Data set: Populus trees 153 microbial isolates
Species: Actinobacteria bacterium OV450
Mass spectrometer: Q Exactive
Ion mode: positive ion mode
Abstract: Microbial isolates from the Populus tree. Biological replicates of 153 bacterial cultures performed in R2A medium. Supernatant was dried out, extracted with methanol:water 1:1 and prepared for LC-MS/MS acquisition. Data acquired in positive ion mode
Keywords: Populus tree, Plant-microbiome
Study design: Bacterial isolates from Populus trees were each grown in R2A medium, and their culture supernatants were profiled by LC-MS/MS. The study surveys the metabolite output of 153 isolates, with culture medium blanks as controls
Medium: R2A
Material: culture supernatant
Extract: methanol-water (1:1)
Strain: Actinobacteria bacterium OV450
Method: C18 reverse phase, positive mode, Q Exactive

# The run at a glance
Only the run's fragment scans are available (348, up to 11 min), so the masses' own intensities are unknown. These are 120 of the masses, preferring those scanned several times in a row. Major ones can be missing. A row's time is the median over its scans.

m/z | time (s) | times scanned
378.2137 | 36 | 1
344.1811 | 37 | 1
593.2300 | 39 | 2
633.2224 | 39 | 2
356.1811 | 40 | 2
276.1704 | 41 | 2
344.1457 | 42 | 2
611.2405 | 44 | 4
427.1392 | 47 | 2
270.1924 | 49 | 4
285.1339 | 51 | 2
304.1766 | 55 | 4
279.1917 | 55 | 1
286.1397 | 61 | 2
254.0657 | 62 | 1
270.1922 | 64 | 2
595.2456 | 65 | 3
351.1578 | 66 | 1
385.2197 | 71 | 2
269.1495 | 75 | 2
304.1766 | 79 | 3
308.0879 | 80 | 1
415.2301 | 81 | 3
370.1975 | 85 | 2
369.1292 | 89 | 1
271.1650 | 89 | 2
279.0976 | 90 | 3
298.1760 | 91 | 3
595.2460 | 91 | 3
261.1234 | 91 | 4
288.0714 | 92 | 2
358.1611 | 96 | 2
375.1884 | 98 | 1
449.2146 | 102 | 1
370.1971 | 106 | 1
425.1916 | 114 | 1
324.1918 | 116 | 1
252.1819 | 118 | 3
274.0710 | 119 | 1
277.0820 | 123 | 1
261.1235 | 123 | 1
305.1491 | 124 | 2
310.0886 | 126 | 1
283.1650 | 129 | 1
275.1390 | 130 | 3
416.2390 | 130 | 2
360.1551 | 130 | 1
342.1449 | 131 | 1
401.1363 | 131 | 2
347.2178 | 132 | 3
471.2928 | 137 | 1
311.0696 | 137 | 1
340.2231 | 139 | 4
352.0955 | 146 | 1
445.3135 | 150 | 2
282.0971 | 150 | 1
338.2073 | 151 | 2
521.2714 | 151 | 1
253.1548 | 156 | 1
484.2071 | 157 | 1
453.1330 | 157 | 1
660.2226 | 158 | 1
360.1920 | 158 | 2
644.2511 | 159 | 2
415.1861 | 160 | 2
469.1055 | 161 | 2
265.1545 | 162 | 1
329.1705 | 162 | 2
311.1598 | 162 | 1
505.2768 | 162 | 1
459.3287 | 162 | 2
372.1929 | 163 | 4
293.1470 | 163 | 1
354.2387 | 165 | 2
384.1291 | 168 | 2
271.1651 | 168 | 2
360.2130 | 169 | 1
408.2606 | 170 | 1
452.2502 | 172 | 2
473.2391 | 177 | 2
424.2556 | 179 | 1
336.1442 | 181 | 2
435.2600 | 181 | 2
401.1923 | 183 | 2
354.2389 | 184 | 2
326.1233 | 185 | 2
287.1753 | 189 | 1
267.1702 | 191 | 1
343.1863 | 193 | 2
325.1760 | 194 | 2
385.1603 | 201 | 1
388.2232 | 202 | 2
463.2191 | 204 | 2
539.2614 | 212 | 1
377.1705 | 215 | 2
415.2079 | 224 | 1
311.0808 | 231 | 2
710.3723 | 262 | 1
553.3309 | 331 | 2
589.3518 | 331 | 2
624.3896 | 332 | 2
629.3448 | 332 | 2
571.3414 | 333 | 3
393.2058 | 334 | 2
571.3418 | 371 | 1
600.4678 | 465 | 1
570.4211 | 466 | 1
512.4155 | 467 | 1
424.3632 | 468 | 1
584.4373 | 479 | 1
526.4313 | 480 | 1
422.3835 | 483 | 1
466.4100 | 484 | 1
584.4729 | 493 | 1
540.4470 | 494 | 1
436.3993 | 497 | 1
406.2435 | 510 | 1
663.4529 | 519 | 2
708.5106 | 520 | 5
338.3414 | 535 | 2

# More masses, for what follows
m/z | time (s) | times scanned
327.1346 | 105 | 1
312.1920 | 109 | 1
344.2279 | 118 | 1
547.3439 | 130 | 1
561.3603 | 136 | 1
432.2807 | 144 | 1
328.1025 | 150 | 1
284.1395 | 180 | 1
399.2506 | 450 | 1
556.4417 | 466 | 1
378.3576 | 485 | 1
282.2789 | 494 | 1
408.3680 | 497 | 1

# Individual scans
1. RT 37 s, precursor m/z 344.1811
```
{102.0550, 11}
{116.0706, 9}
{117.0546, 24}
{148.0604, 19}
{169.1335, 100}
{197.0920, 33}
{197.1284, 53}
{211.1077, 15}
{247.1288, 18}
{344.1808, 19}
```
Peaks explained: 197.1284 C10H17N2O2+, 197.0920 C9H13N2O3+, 169.1335 C9H17N2O+. Tentatively Pro-Val-Glu, CC(C)C(NC(=O)C1CCCN1)C(=O)NC(CCC(=O)O)C(=O)O or a related isomer (C15H25N3O6, [M+H]+).

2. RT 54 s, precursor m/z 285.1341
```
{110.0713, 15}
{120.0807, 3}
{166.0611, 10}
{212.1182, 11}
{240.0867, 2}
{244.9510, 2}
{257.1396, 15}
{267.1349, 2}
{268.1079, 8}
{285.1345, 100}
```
Neutral losses: NH3 to 268.1079, CO to 257.1396. Peaks explained: 268.1079 C15H14N3O2+, 257.1396 C14H17N4O+, 212.1182 C13H14N3+, 166.0611 C7H8N3O2+, 120.0807 C8H10N+, 110.0713 C5H8N3+. Tentatively CYCLO(-HIS-PHE), O=C1NC(Cc2cnc[nH]2)C(=O)NC1Cc1ccccc1 or a related isomer (C15H16N4O2, [M+H]+). Likely class: Carboxylic acids and derivatives.

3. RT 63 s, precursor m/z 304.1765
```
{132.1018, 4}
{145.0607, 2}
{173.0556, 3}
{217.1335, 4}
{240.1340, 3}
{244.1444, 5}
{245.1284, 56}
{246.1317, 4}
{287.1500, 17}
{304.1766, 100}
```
Neutral losses: NH3 to 287.1500. Fragments: 287.1500 C15H19N4O2+, 245.1284 C14H17N2O2+, 244.1444 C14H18N3O+, 217.1335 C13H17N2O+. Tentatively N=C(N)NCCCC1NC(=O)C(Cc2ccccc2)NC1=O or a related isomer (C15H21N5O2, [M+H]+). Likely class: Carboxylic acids and derivatives.

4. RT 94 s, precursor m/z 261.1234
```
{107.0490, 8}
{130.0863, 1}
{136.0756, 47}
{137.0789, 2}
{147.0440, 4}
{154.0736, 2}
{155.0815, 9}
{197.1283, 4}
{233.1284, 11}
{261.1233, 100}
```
Assigned product ions: 233.1284 C13H17N2O2+, 136.0756 C8H10NO+. Level 3: C14H16N2O3 | [M+H]+ | cyclo(tyrosyl-prolyl) or isomer | O=C1C(Cc2ccc(O)cc2)N=C(O)C2CCCN12. Class: Carboxylic acids and derivatives.

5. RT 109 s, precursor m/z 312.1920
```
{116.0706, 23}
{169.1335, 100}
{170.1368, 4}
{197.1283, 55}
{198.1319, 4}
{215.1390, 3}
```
Assigned product ions: 197.1283 C10H17N2O2+, 169.1335 C9H17N2O+, 116.0706 C5H10NO2+. Tentatively Pro-Val-Pro, CC(C)C(NC(=O)C1CCCN1)C(=O)N1CCCC1C(=O)O or a related isomer (C15H25N3O4, [M+H]+). Likely class: Carboxylic acids and derivatives.
Chance of each structure for C15H25N3O4 [M+H]+: Pro-Val-Pro, CC(C)C(NC(=O)C1CCCN1)C(=O)N1CCCC1C(=O)O: 0.30; Val-pro-pro, CC(C)C(N)C(=O)N1CCCC1C(=O)N1CCCC1C(=O)O: 0.11; something else: 0.59

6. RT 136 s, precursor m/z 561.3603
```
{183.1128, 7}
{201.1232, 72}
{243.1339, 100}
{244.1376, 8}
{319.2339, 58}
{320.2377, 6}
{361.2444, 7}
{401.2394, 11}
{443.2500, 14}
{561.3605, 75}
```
Peaks explained: 443.2500 C20H35N4O7+, 401.2394 C18H33N4O6+, 361.2444 C16H33N4O5+, 319.2339 C14H31N4O4+, 243.1339 C11H19N2O4+, 201.1232 C9H17N2O3+. Putatively deferoxamine (C25H48N6O8, [M+H]+): CC(=O)N(O)CCCCCNC(=O)CCC(=O)N(O)CCCCCNC(=O)CCC(=O)N(O)CCCCCN. Belongs to Organic acids and derivatives / Carboxylic acids and derivatives.

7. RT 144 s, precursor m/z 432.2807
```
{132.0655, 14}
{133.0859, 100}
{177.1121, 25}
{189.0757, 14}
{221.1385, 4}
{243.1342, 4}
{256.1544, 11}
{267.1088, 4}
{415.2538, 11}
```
Neutral losses: NH3 to 415.2538. Fragments: 189.0757 C8H13O5+, 177.1121 C8H17O4+, 133.0859 C6H13O3+. [M+NH4]+ of C18H38O10, probably Nonaethylene glycol, OCCOCCOCCOCCOCCOCCOCCOCCOCCO. Likely class: Organooxygen compounds.
Chance of each structure for C18H38O10 [M+NH4]+: Nonaethylene glycol, OCCOCCOCCOCCOCCOCCOCCOCCOCCO: 0.88; something else: 0.12

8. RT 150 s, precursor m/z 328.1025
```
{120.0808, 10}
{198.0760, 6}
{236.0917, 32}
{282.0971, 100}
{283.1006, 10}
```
Neutral losses: CH2O2 to 282.0971. Assigned product ions: 282.0971 C13H16NO6+, 236.0917 C12H14NO4+, 120.0808 C8H10N+. Tentatively O=C(O)CCC(NC(Cc1ccc(O)c(O)c1)C(=O)O)C(=O)O (C14H17NO8, [M+H]+). Likely class: Carboxylic acids and derivatives.
Chance of each structure for C14H17NO8 [M+H]+: O=C(O)CCC(NC(Cc1ccc(O)c(O)c1)C(=O)O)C(=O)O: 0.51; something else: 0.49

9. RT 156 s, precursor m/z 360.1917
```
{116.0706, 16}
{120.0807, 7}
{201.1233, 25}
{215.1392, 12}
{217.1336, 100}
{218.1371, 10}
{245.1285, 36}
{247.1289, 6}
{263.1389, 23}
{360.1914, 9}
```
Assigned ions: 263.1389 C14H19N2O3+, 245.1285 C14H17N2O2+, 217.1336 C13H17N2O+, 201.1233 C9H17N2O3+. Tentatively Pro-Pro-Phe, O=C(O)C(Cc1ccccc1)NC(=O)C1CCCN1C(=O)C1CCCN1 or a related isomer (C19H25N3O4, [M+H]+). Likely class: Polypeptides.

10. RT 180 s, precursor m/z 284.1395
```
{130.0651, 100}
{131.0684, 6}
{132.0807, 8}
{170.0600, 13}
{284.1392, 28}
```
[M+H]+ of cyclo(L-Trp-L-Pro) (C16H17N3O2); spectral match. C(c1c[nH]c2ccccc12)C1NC(=O)C2CCCN2C1=O. Belongs to Organic acids and derivatives / Carboxylic acids and derivatives.

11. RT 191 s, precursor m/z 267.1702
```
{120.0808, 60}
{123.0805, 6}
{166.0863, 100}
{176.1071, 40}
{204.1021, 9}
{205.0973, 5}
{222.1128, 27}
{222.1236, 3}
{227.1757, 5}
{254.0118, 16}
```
Neutral losses: C2H7N to 222.1128, C3H9NO2 to 176.1071. Peaks explained: 222.1128 C12H16NO3+, 204.1021 C12H14NO2+, 176.1071 C11H14NO+, 166.0863 C9H12NO2+, 123.0805 C8H11O+, 120.0808 C8H10N+. Likely 2-pentanamido-3-phenylpropanoic acid, CCCCC(=O)NC(Cc1ccccc1)C(=O)O or a close isomer (C14H19NO3, [M+NH4]+). Likely class: Carboxylic acids and derivatives.
Chance of each structure for C14H19NO3 [M+NH4]+: 2-pentanamido-3-phenylpropanoic acid, CCCCC(=O)NC(Cc1ccccc1)C(=O)O: 0.42; isovalerylphenylalanine*, CC(C)CC(=O)NC(Cc1ccccc1)C(=O)O: 0.07; 2-methylbutyrylphenylalanine, CCC(C)C(=O)NC(Cc1ccccc1)C(=O)O: 0.04; something else: 0.47

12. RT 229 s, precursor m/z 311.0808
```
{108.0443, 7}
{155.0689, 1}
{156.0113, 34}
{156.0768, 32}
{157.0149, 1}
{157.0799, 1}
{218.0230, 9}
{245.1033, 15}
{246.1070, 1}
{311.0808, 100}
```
Fragments: 245.1033 C12H13N4O2+, 156.0768 C6H10N3O2+, 156.0113 C6H6NO2S+. [M+H]+, C12H14N4O4S, COc1cc(NS(=O)(=O)c2ccc(N)cc2)nc(OC)n1, Sulfadimethoxine [level 2]. Class: Benzenoids / Benzene and substituted derivatives.

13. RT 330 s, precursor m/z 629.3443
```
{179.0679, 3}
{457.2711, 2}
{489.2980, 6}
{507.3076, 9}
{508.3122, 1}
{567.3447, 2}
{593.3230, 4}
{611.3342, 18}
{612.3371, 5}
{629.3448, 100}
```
Neutral losses: H2O to 611.3342, 2 H2O to 593.3230. Peaks explained: 611.3342 C37H48NaO6+, 507.3076 C30H44NaO5+. Tentatively Elansolid B1, CC(C=CC(=O)O)=CCC(O)C(C)C(O)C=CC=CC=CC1C(C)=CC2C(C1C(O)c1ccc(O)cc1)C(C)(C)CC2(C)O or a related isomer (C37H50O7, [M+Na]+).
Chance of each structure for C37H50O7 [M+Na]+: Elansolid B1, CC(C=CC(=O)O)=CCC(O)C(C)C(O)C=CC=CC=CC1C(C)=CC2C(C1C(O)c1ccc(O)cc1)C(C)(C)CC2(C)O: 0.49; something else: 0.51

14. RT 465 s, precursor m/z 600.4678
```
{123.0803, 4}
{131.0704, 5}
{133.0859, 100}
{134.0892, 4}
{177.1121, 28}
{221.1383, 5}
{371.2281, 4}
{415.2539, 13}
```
Fragment formulas: 415.2539 C18H39O10+, 221.1383 C10H21O5+, 177.1121 C8H17O4+, 133.0859 C6H13O3+. Likely Polidocanol, CCCCCCCCCCCCOCCOCCOCCOCCOCCOCCOCCOCCOCCO or a close isomer (C30H62O10, [M+NH4]+). Likely class: Organooxygen compounds.

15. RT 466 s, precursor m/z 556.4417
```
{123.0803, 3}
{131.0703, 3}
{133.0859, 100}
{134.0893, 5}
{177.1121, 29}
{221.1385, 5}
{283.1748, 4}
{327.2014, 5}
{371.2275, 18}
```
Fragment formulas: 177.1121 C8H17O4+, 133.0859 C6H13O3+. Tentatively Octaethylene glycol monododecyl ether, CCCCCCCCCCCCOCCOCCOCCOCCOCCOCCOCCOCCO or a related isomer (C28H58O9, [M+NH4]+). Likely class: Organooxygen compounds.

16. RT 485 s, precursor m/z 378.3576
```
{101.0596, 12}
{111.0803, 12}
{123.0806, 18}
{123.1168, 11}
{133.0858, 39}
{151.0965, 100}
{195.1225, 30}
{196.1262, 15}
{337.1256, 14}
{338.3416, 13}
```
Fragment formulas: 151.0965 C6H15O4+, 123.0806 C8H11O+, 111.0803 C7H11O+. Tentatively 2-[2-(2-pentadecoxyethoxy)ethoxy]ethanol, CCCCCCCCCCCCCCCOCCOCCOCCO or a related isomer (C21H44O4, [M+NH4]+).

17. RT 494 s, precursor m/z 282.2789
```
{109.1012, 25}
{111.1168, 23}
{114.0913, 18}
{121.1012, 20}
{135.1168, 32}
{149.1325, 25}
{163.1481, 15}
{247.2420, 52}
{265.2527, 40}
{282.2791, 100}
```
Neutral losses: NH3 to 265.2527, H2O + NH3 to 247.2420. Fragment formulas: 265.2527 C18H33O+, 247.2420 C18H31+. A weak lead: FA 18:1 amide, C18H35NO, [M+H]+.

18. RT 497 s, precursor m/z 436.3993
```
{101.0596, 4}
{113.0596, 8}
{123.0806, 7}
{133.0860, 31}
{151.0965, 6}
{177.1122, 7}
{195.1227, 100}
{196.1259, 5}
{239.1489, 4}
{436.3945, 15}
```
Fragments: 195.1227 C8H19O5+, 151.0965 C6H15O4+, 123.0806 C8H11O+, 113.0596 C6H9O2+. Tentatively 2-[2-[2-(2-hexadecoxyethoxy)ethoxy]ethoxy]ethanol, CCCCCCCCCCCCCCCCOCCOCCOCCOCCO or a related isomer (C24H50O5, [M+NH4]+). Likely class: Organooxygen compounds.

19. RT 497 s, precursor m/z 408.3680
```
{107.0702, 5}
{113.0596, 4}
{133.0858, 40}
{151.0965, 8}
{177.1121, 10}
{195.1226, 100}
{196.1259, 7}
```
Assigned ions: 195.1226 C8H19O5+, 151.0965 C6H15O4+. Tentatively 2-[2-[2-(2-tetradecoxyethoxy)ethoxy]ethoxy]ethanol, CCCCCCCCCCCCCCOCCOCCOCCOCCO or a related isomer (C22H46O5, [M+NH4]+). Likely class: Organooxygen compounds.

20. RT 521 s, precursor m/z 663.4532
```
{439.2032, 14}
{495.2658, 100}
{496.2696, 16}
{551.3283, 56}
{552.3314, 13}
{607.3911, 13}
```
Neutral losses: C4H8 to 607.3911. Fragment formulas: 607.3911 C38H56O4P+, 551.3283 C34H48O4P+, 495.2658 C30H40O4P+, 439.2032 C26H32O4P+. [M+H]+ of C42H63O4P, probably Tris(2,4-di-tert-butylphenyl)phosphate, CC(C)(C)c1ccc(OP(=O)(Oc2ccc(C(C)(C)C)cc2C(C)(C)C)Oc2ccc(C(C)(C)C)cc2C(C)(C)C)c(C(C)(C)C)c1. Likely class: Organic phosphoric acids and derivatives.
Chance of each structure for C42H63O4P [M+H]+: Tris(2,4-di-tert-butylphenyl)phosphate, CC(C)(C)c1ccc(OP(=O)(Oc2ccc(C(C)(C)C)cc2C(C)(C)C)Oc2ccc(C(C)(C)C)cc2C(C)(C)C)c(C(C)(C)C)c1: 0.84; something else: 0.16

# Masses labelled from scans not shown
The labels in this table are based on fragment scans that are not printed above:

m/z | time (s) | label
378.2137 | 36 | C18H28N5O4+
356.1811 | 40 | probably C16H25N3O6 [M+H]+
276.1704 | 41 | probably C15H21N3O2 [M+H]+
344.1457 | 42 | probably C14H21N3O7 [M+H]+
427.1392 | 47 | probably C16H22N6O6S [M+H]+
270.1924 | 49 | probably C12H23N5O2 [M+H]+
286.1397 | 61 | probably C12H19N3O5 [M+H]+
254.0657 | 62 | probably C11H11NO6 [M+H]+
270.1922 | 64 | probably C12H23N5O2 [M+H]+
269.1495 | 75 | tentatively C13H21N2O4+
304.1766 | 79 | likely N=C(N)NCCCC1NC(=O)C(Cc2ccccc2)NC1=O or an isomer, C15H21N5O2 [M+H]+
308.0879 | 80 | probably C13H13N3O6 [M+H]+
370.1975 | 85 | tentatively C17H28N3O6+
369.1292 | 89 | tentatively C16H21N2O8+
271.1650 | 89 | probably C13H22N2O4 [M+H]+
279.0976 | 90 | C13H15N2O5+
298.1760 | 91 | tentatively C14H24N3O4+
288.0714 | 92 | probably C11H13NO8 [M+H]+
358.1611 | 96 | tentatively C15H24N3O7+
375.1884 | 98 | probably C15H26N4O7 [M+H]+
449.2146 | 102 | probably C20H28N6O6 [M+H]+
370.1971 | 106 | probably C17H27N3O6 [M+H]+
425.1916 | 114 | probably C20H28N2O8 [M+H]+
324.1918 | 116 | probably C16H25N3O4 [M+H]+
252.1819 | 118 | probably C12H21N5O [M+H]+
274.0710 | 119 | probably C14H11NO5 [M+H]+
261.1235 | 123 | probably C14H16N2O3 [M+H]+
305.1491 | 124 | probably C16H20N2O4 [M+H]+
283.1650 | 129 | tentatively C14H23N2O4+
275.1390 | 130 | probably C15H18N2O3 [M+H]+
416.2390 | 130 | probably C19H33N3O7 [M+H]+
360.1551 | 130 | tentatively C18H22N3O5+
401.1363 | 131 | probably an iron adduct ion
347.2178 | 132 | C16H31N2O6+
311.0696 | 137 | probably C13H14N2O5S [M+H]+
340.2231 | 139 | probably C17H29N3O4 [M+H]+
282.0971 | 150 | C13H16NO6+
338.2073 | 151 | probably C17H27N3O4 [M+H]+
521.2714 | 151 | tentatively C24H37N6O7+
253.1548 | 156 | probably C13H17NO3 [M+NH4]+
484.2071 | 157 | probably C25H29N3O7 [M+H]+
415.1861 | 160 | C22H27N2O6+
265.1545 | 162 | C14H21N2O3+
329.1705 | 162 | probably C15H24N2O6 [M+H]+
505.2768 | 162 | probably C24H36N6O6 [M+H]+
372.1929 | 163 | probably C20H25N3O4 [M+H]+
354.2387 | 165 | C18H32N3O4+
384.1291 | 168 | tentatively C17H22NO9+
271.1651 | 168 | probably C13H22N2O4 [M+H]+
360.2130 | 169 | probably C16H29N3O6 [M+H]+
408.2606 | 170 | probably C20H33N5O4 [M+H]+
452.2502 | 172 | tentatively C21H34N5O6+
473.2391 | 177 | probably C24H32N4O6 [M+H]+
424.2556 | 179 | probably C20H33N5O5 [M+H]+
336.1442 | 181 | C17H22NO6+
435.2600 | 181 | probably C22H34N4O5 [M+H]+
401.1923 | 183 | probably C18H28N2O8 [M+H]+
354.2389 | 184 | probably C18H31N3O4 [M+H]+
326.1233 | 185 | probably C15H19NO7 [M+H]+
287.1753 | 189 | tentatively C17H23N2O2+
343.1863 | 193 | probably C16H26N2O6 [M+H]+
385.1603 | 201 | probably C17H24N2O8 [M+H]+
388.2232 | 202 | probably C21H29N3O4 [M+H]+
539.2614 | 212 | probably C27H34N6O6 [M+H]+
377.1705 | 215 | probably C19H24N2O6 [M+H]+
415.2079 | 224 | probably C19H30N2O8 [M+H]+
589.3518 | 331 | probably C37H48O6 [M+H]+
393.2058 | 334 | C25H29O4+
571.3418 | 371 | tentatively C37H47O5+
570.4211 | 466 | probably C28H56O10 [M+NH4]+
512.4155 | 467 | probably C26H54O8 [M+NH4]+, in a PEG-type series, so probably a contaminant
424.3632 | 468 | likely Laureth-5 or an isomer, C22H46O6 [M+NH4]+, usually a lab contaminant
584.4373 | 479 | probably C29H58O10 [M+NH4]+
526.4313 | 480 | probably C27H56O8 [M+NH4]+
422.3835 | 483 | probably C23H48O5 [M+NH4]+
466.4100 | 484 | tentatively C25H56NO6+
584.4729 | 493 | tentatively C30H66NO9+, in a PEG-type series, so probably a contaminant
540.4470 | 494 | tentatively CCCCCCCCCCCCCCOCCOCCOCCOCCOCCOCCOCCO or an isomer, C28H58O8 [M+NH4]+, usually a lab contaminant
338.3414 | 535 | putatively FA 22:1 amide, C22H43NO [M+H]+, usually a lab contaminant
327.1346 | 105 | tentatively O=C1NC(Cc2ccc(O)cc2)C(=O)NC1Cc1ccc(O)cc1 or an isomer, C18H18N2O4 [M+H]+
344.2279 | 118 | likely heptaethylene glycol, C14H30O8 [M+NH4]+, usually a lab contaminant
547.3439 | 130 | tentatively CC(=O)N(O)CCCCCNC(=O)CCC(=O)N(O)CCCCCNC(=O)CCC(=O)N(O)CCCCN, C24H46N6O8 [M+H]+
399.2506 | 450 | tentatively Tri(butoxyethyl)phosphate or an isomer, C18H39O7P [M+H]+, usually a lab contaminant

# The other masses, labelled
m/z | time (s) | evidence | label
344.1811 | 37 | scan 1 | tentatively Pro-Val-Glu or an isomer, C15H25N3O6 [M+H]+
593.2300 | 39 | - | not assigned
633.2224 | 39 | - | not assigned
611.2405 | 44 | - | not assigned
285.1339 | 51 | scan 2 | tentatively CYCLO(-HIS-PHE) or an isomer, C15H16N4O2 [M+H]+
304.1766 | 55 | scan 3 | tentatively N=C(N)NCCCC1NC(=O)C(Cc2ccccc2)NC1=O or an isomer, C15H21N5O2 [M+H]+
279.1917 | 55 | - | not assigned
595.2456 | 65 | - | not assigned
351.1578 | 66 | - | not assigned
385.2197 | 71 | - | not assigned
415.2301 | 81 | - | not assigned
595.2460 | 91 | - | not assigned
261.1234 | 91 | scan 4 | tentatively cyclo(tyrosyl-prolyl) or an isomer, C14H16N2O3 [M+H]+
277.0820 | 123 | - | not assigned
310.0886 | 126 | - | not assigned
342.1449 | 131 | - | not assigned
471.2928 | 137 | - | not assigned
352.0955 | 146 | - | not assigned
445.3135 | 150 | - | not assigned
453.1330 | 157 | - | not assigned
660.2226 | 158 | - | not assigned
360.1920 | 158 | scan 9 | tentatively Pro-Pro-Phe or an isomer, C19H25N3O4 [M+H]+
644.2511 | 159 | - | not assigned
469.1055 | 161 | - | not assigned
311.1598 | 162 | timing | probably [M+H-H2O]+ of the molecule that gives 329.1705 (C15H24N2O6)
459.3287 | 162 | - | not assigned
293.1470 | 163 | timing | probably [M+Na]+ of the molecule that gives 271.1651 (C13H22N2O4)
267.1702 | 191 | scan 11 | likely 2-pentanamido-3-phenylpropanoic acid or an isomer, C14H19NO3 [M+NH4]+
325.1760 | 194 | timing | probably [M+H-H2O]+ of the molecule that gives 343.1863 (C16H26N2O6)
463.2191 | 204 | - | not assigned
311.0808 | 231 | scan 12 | putatively Sulfadimethoxine, C12H14N4O4S [M+H]+, often an added standard
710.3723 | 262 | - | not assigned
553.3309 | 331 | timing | probably [M+H-2H2O]+ of the molecule that gives 589.3518 (C37H48O6)
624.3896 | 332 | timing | probably [M+NH4]+ of the molecule that gives 629.3448 (tentatively Elansolid B1 or an isomer)
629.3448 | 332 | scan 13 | tentatively Elansolid B1 or an isomer, C37H50O7 [M+Na]+
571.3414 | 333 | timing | probably [M+H-H2O]+ of the molecule that gives 589.3518 (C37H48O6)
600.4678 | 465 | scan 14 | likely Polidocanol or an isomer, C30H62O10 [M+NH4]+, usually a lab contaminant
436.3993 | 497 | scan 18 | tentatively 2-[2-[2-(2-hexadecoxyethoxy)ethoxy]ethoxy]ethanol or an isomer, C24H50O5 [M+NH4]+, usually a lab contaminant
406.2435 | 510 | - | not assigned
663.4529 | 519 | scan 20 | likely Tris(2,4-di-tert-butylphenyl)phosphate, C42H63O4P [M+H]+, usually a lab contaminant
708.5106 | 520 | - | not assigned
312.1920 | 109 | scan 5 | tentatively Pro-Val-Pro or an isomer, C15H25N3O4 [M+H]+
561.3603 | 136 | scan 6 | putatively deferoxamine, C25H48N6O8 [M+H]+
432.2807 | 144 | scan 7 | likely Nonaethylene glycol, C18H38O10 [M+NH4]+, usually a lab contaminant
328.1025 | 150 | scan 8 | tentatively O=C(O)CCC(NC(Cc1ccc(O)c(O)c1)C(=O)O)C(=O)O, C14H17NO8 [M+H]+
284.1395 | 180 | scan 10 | putatively cyclo(L-Trp-L-Pro), C16H17N3O2 [M+H]+
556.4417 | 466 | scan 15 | tentatively Octaethylene glycol monododecyl ether or an isomer, C28H58O9 [M+NH4]+, usually a lab contaminant
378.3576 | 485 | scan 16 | tentatively 2-[2-(2-pentadecoxyethoxy)ethoxy]ethanol or an isomer, C21H44O4 [M+NH4]+, usually a lab contaminant
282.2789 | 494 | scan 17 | tentatively FA 18:1 amide, C18H35NO [M+H]+, usually a lab contaminant
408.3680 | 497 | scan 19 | tentatively 2-[2-[2-(2-tetradecoxyethoxy)ethoxy]ethoxy]ethanol or an isomer, C22H46O5 [M+NH4]+, usually a lab contaminant

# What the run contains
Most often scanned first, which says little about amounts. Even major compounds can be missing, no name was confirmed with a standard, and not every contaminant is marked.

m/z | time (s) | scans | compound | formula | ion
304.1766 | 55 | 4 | tentatively N=C(N)NCCCC1NC(=O)C(Cc2ccccc2)NC1=O or an isomer | C15H21N5O2 | [M+H]+
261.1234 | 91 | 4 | tentatively cyclo(tyrosyl-prolyl) or an isomer | C14H16N2O3 | [M+H]+
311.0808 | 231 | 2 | putatively Sulfadimethoxine, often an added standard | C12H14N4O4S | [M+H]+
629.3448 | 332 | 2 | tentatively Elansolid B1 or an isomer | C37H50O7 | [M+Na]+
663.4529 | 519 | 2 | likely Tris(2,4-di-tert-butylphenyl)phosphate, usually a lab contaminant | C42H63O4P | [M+H]+
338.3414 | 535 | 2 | putatively FA 22:1 amide, usually a lab contaminant | C22H43NO | [M+H]+
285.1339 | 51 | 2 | tentatively CYCLO(-HIS-PHE) or an isomer | C15H16N4O2 | [M+H]+
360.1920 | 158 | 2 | tentatively Pro-Pro-Phe or an isomer | C19H25N3O4 | [M+H]+
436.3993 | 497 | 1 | tentatively 2-[2-[2-(2-hexadecoxyethoxy)ethoxy]ethoxy]ethanol or an isomer, usually a lab contaminant | C24H50O5 | [M+NH4]+
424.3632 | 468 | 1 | likely Laureth-5 or an isomer, usually a lab contaminant | C22H46O6 | [M+NH4]+
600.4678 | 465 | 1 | likely Polidocanol or an isomer, usually a lab contaminant | C30H62O10 | [M+NH4]+
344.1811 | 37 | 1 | tentatively Pro-Val-Glu or an isomer | C15H25N3O6 | [M+H]+
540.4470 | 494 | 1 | tentatively CCCCCCCCCCCCCCOCCOCCOCCOCCOCCOCCOCCO or an isomer, usually a lab contaminant | C28H58O8 | [M+NH4]+
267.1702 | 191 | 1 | likely 2-pentanamido-3-phenylpropanoic acid or an isomer | C14H19NO3 | [M+NH4]+
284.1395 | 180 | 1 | putatively cyclo(L-Trp-L-Pro) | C16H17N3O2 | [M+H]+
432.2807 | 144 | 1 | likely Nonaethylene glycol, usually a lab contaminant | C18H38O10 | [M+NH4]+
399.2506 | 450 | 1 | tentatively Tri(butoxyethyl)phosphate or an isomer, usually a lab contaminant | C18H39O7P | [M+H]+
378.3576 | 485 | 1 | tentatively 2-[2-(2-pentadecoxyethoxy)ethoxy]ethanol or an isomer, usually a lab contaminant | C21H44O4 | [M+NH4]+
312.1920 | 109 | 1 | tentatively Pro-Val-Pro or an isomer | C15H25N3O4 | [M+H]+
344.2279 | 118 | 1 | likely heptaethylene glycol, usually a lab contaminant | C14H30O8 | [M+NH4]+
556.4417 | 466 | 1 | tentatively Octaethylene glycol monododecyl ether or an isomer, usually a lab contaminant | C28H58O9 | [M+NH4]+
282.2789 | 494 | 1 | tentatively FA 18:1 amide, usually a lab contaminant | C18H35NO | [M+H]+
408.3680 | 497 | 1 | tentatively 2-[2-[2-(2-tetradecoxyethoxy)ethoxy]ethoxy]ethanol or an isomer, usually a lab contaminant | C22H46O5 | [M+NH4]+
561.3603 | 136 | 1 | putatively deferoxamine | C25H48N6O8 | [M+H]+
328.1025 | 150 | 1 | tentatively O=C(O)CCC(NC(Cc1ccc(O)c(O)c1)C(=O)O)C(=O)O | C14H17NO8 | [M+H]+
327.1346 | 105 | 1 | tentatively O=C1NC(Cc2ccc(O)cc2)C(=O)NC1Cc1ccc(O)cc1 or an isomer | C18H18N2O4 | [M+H]+
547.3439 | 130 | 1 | tentatively CC(=O)N(O)CCCCCNC(=O)CCC(=O)N(O)CCCCCNC(=O)CCC(=O)N(O)CCCCN | C24H46N6O8 | [M+H]+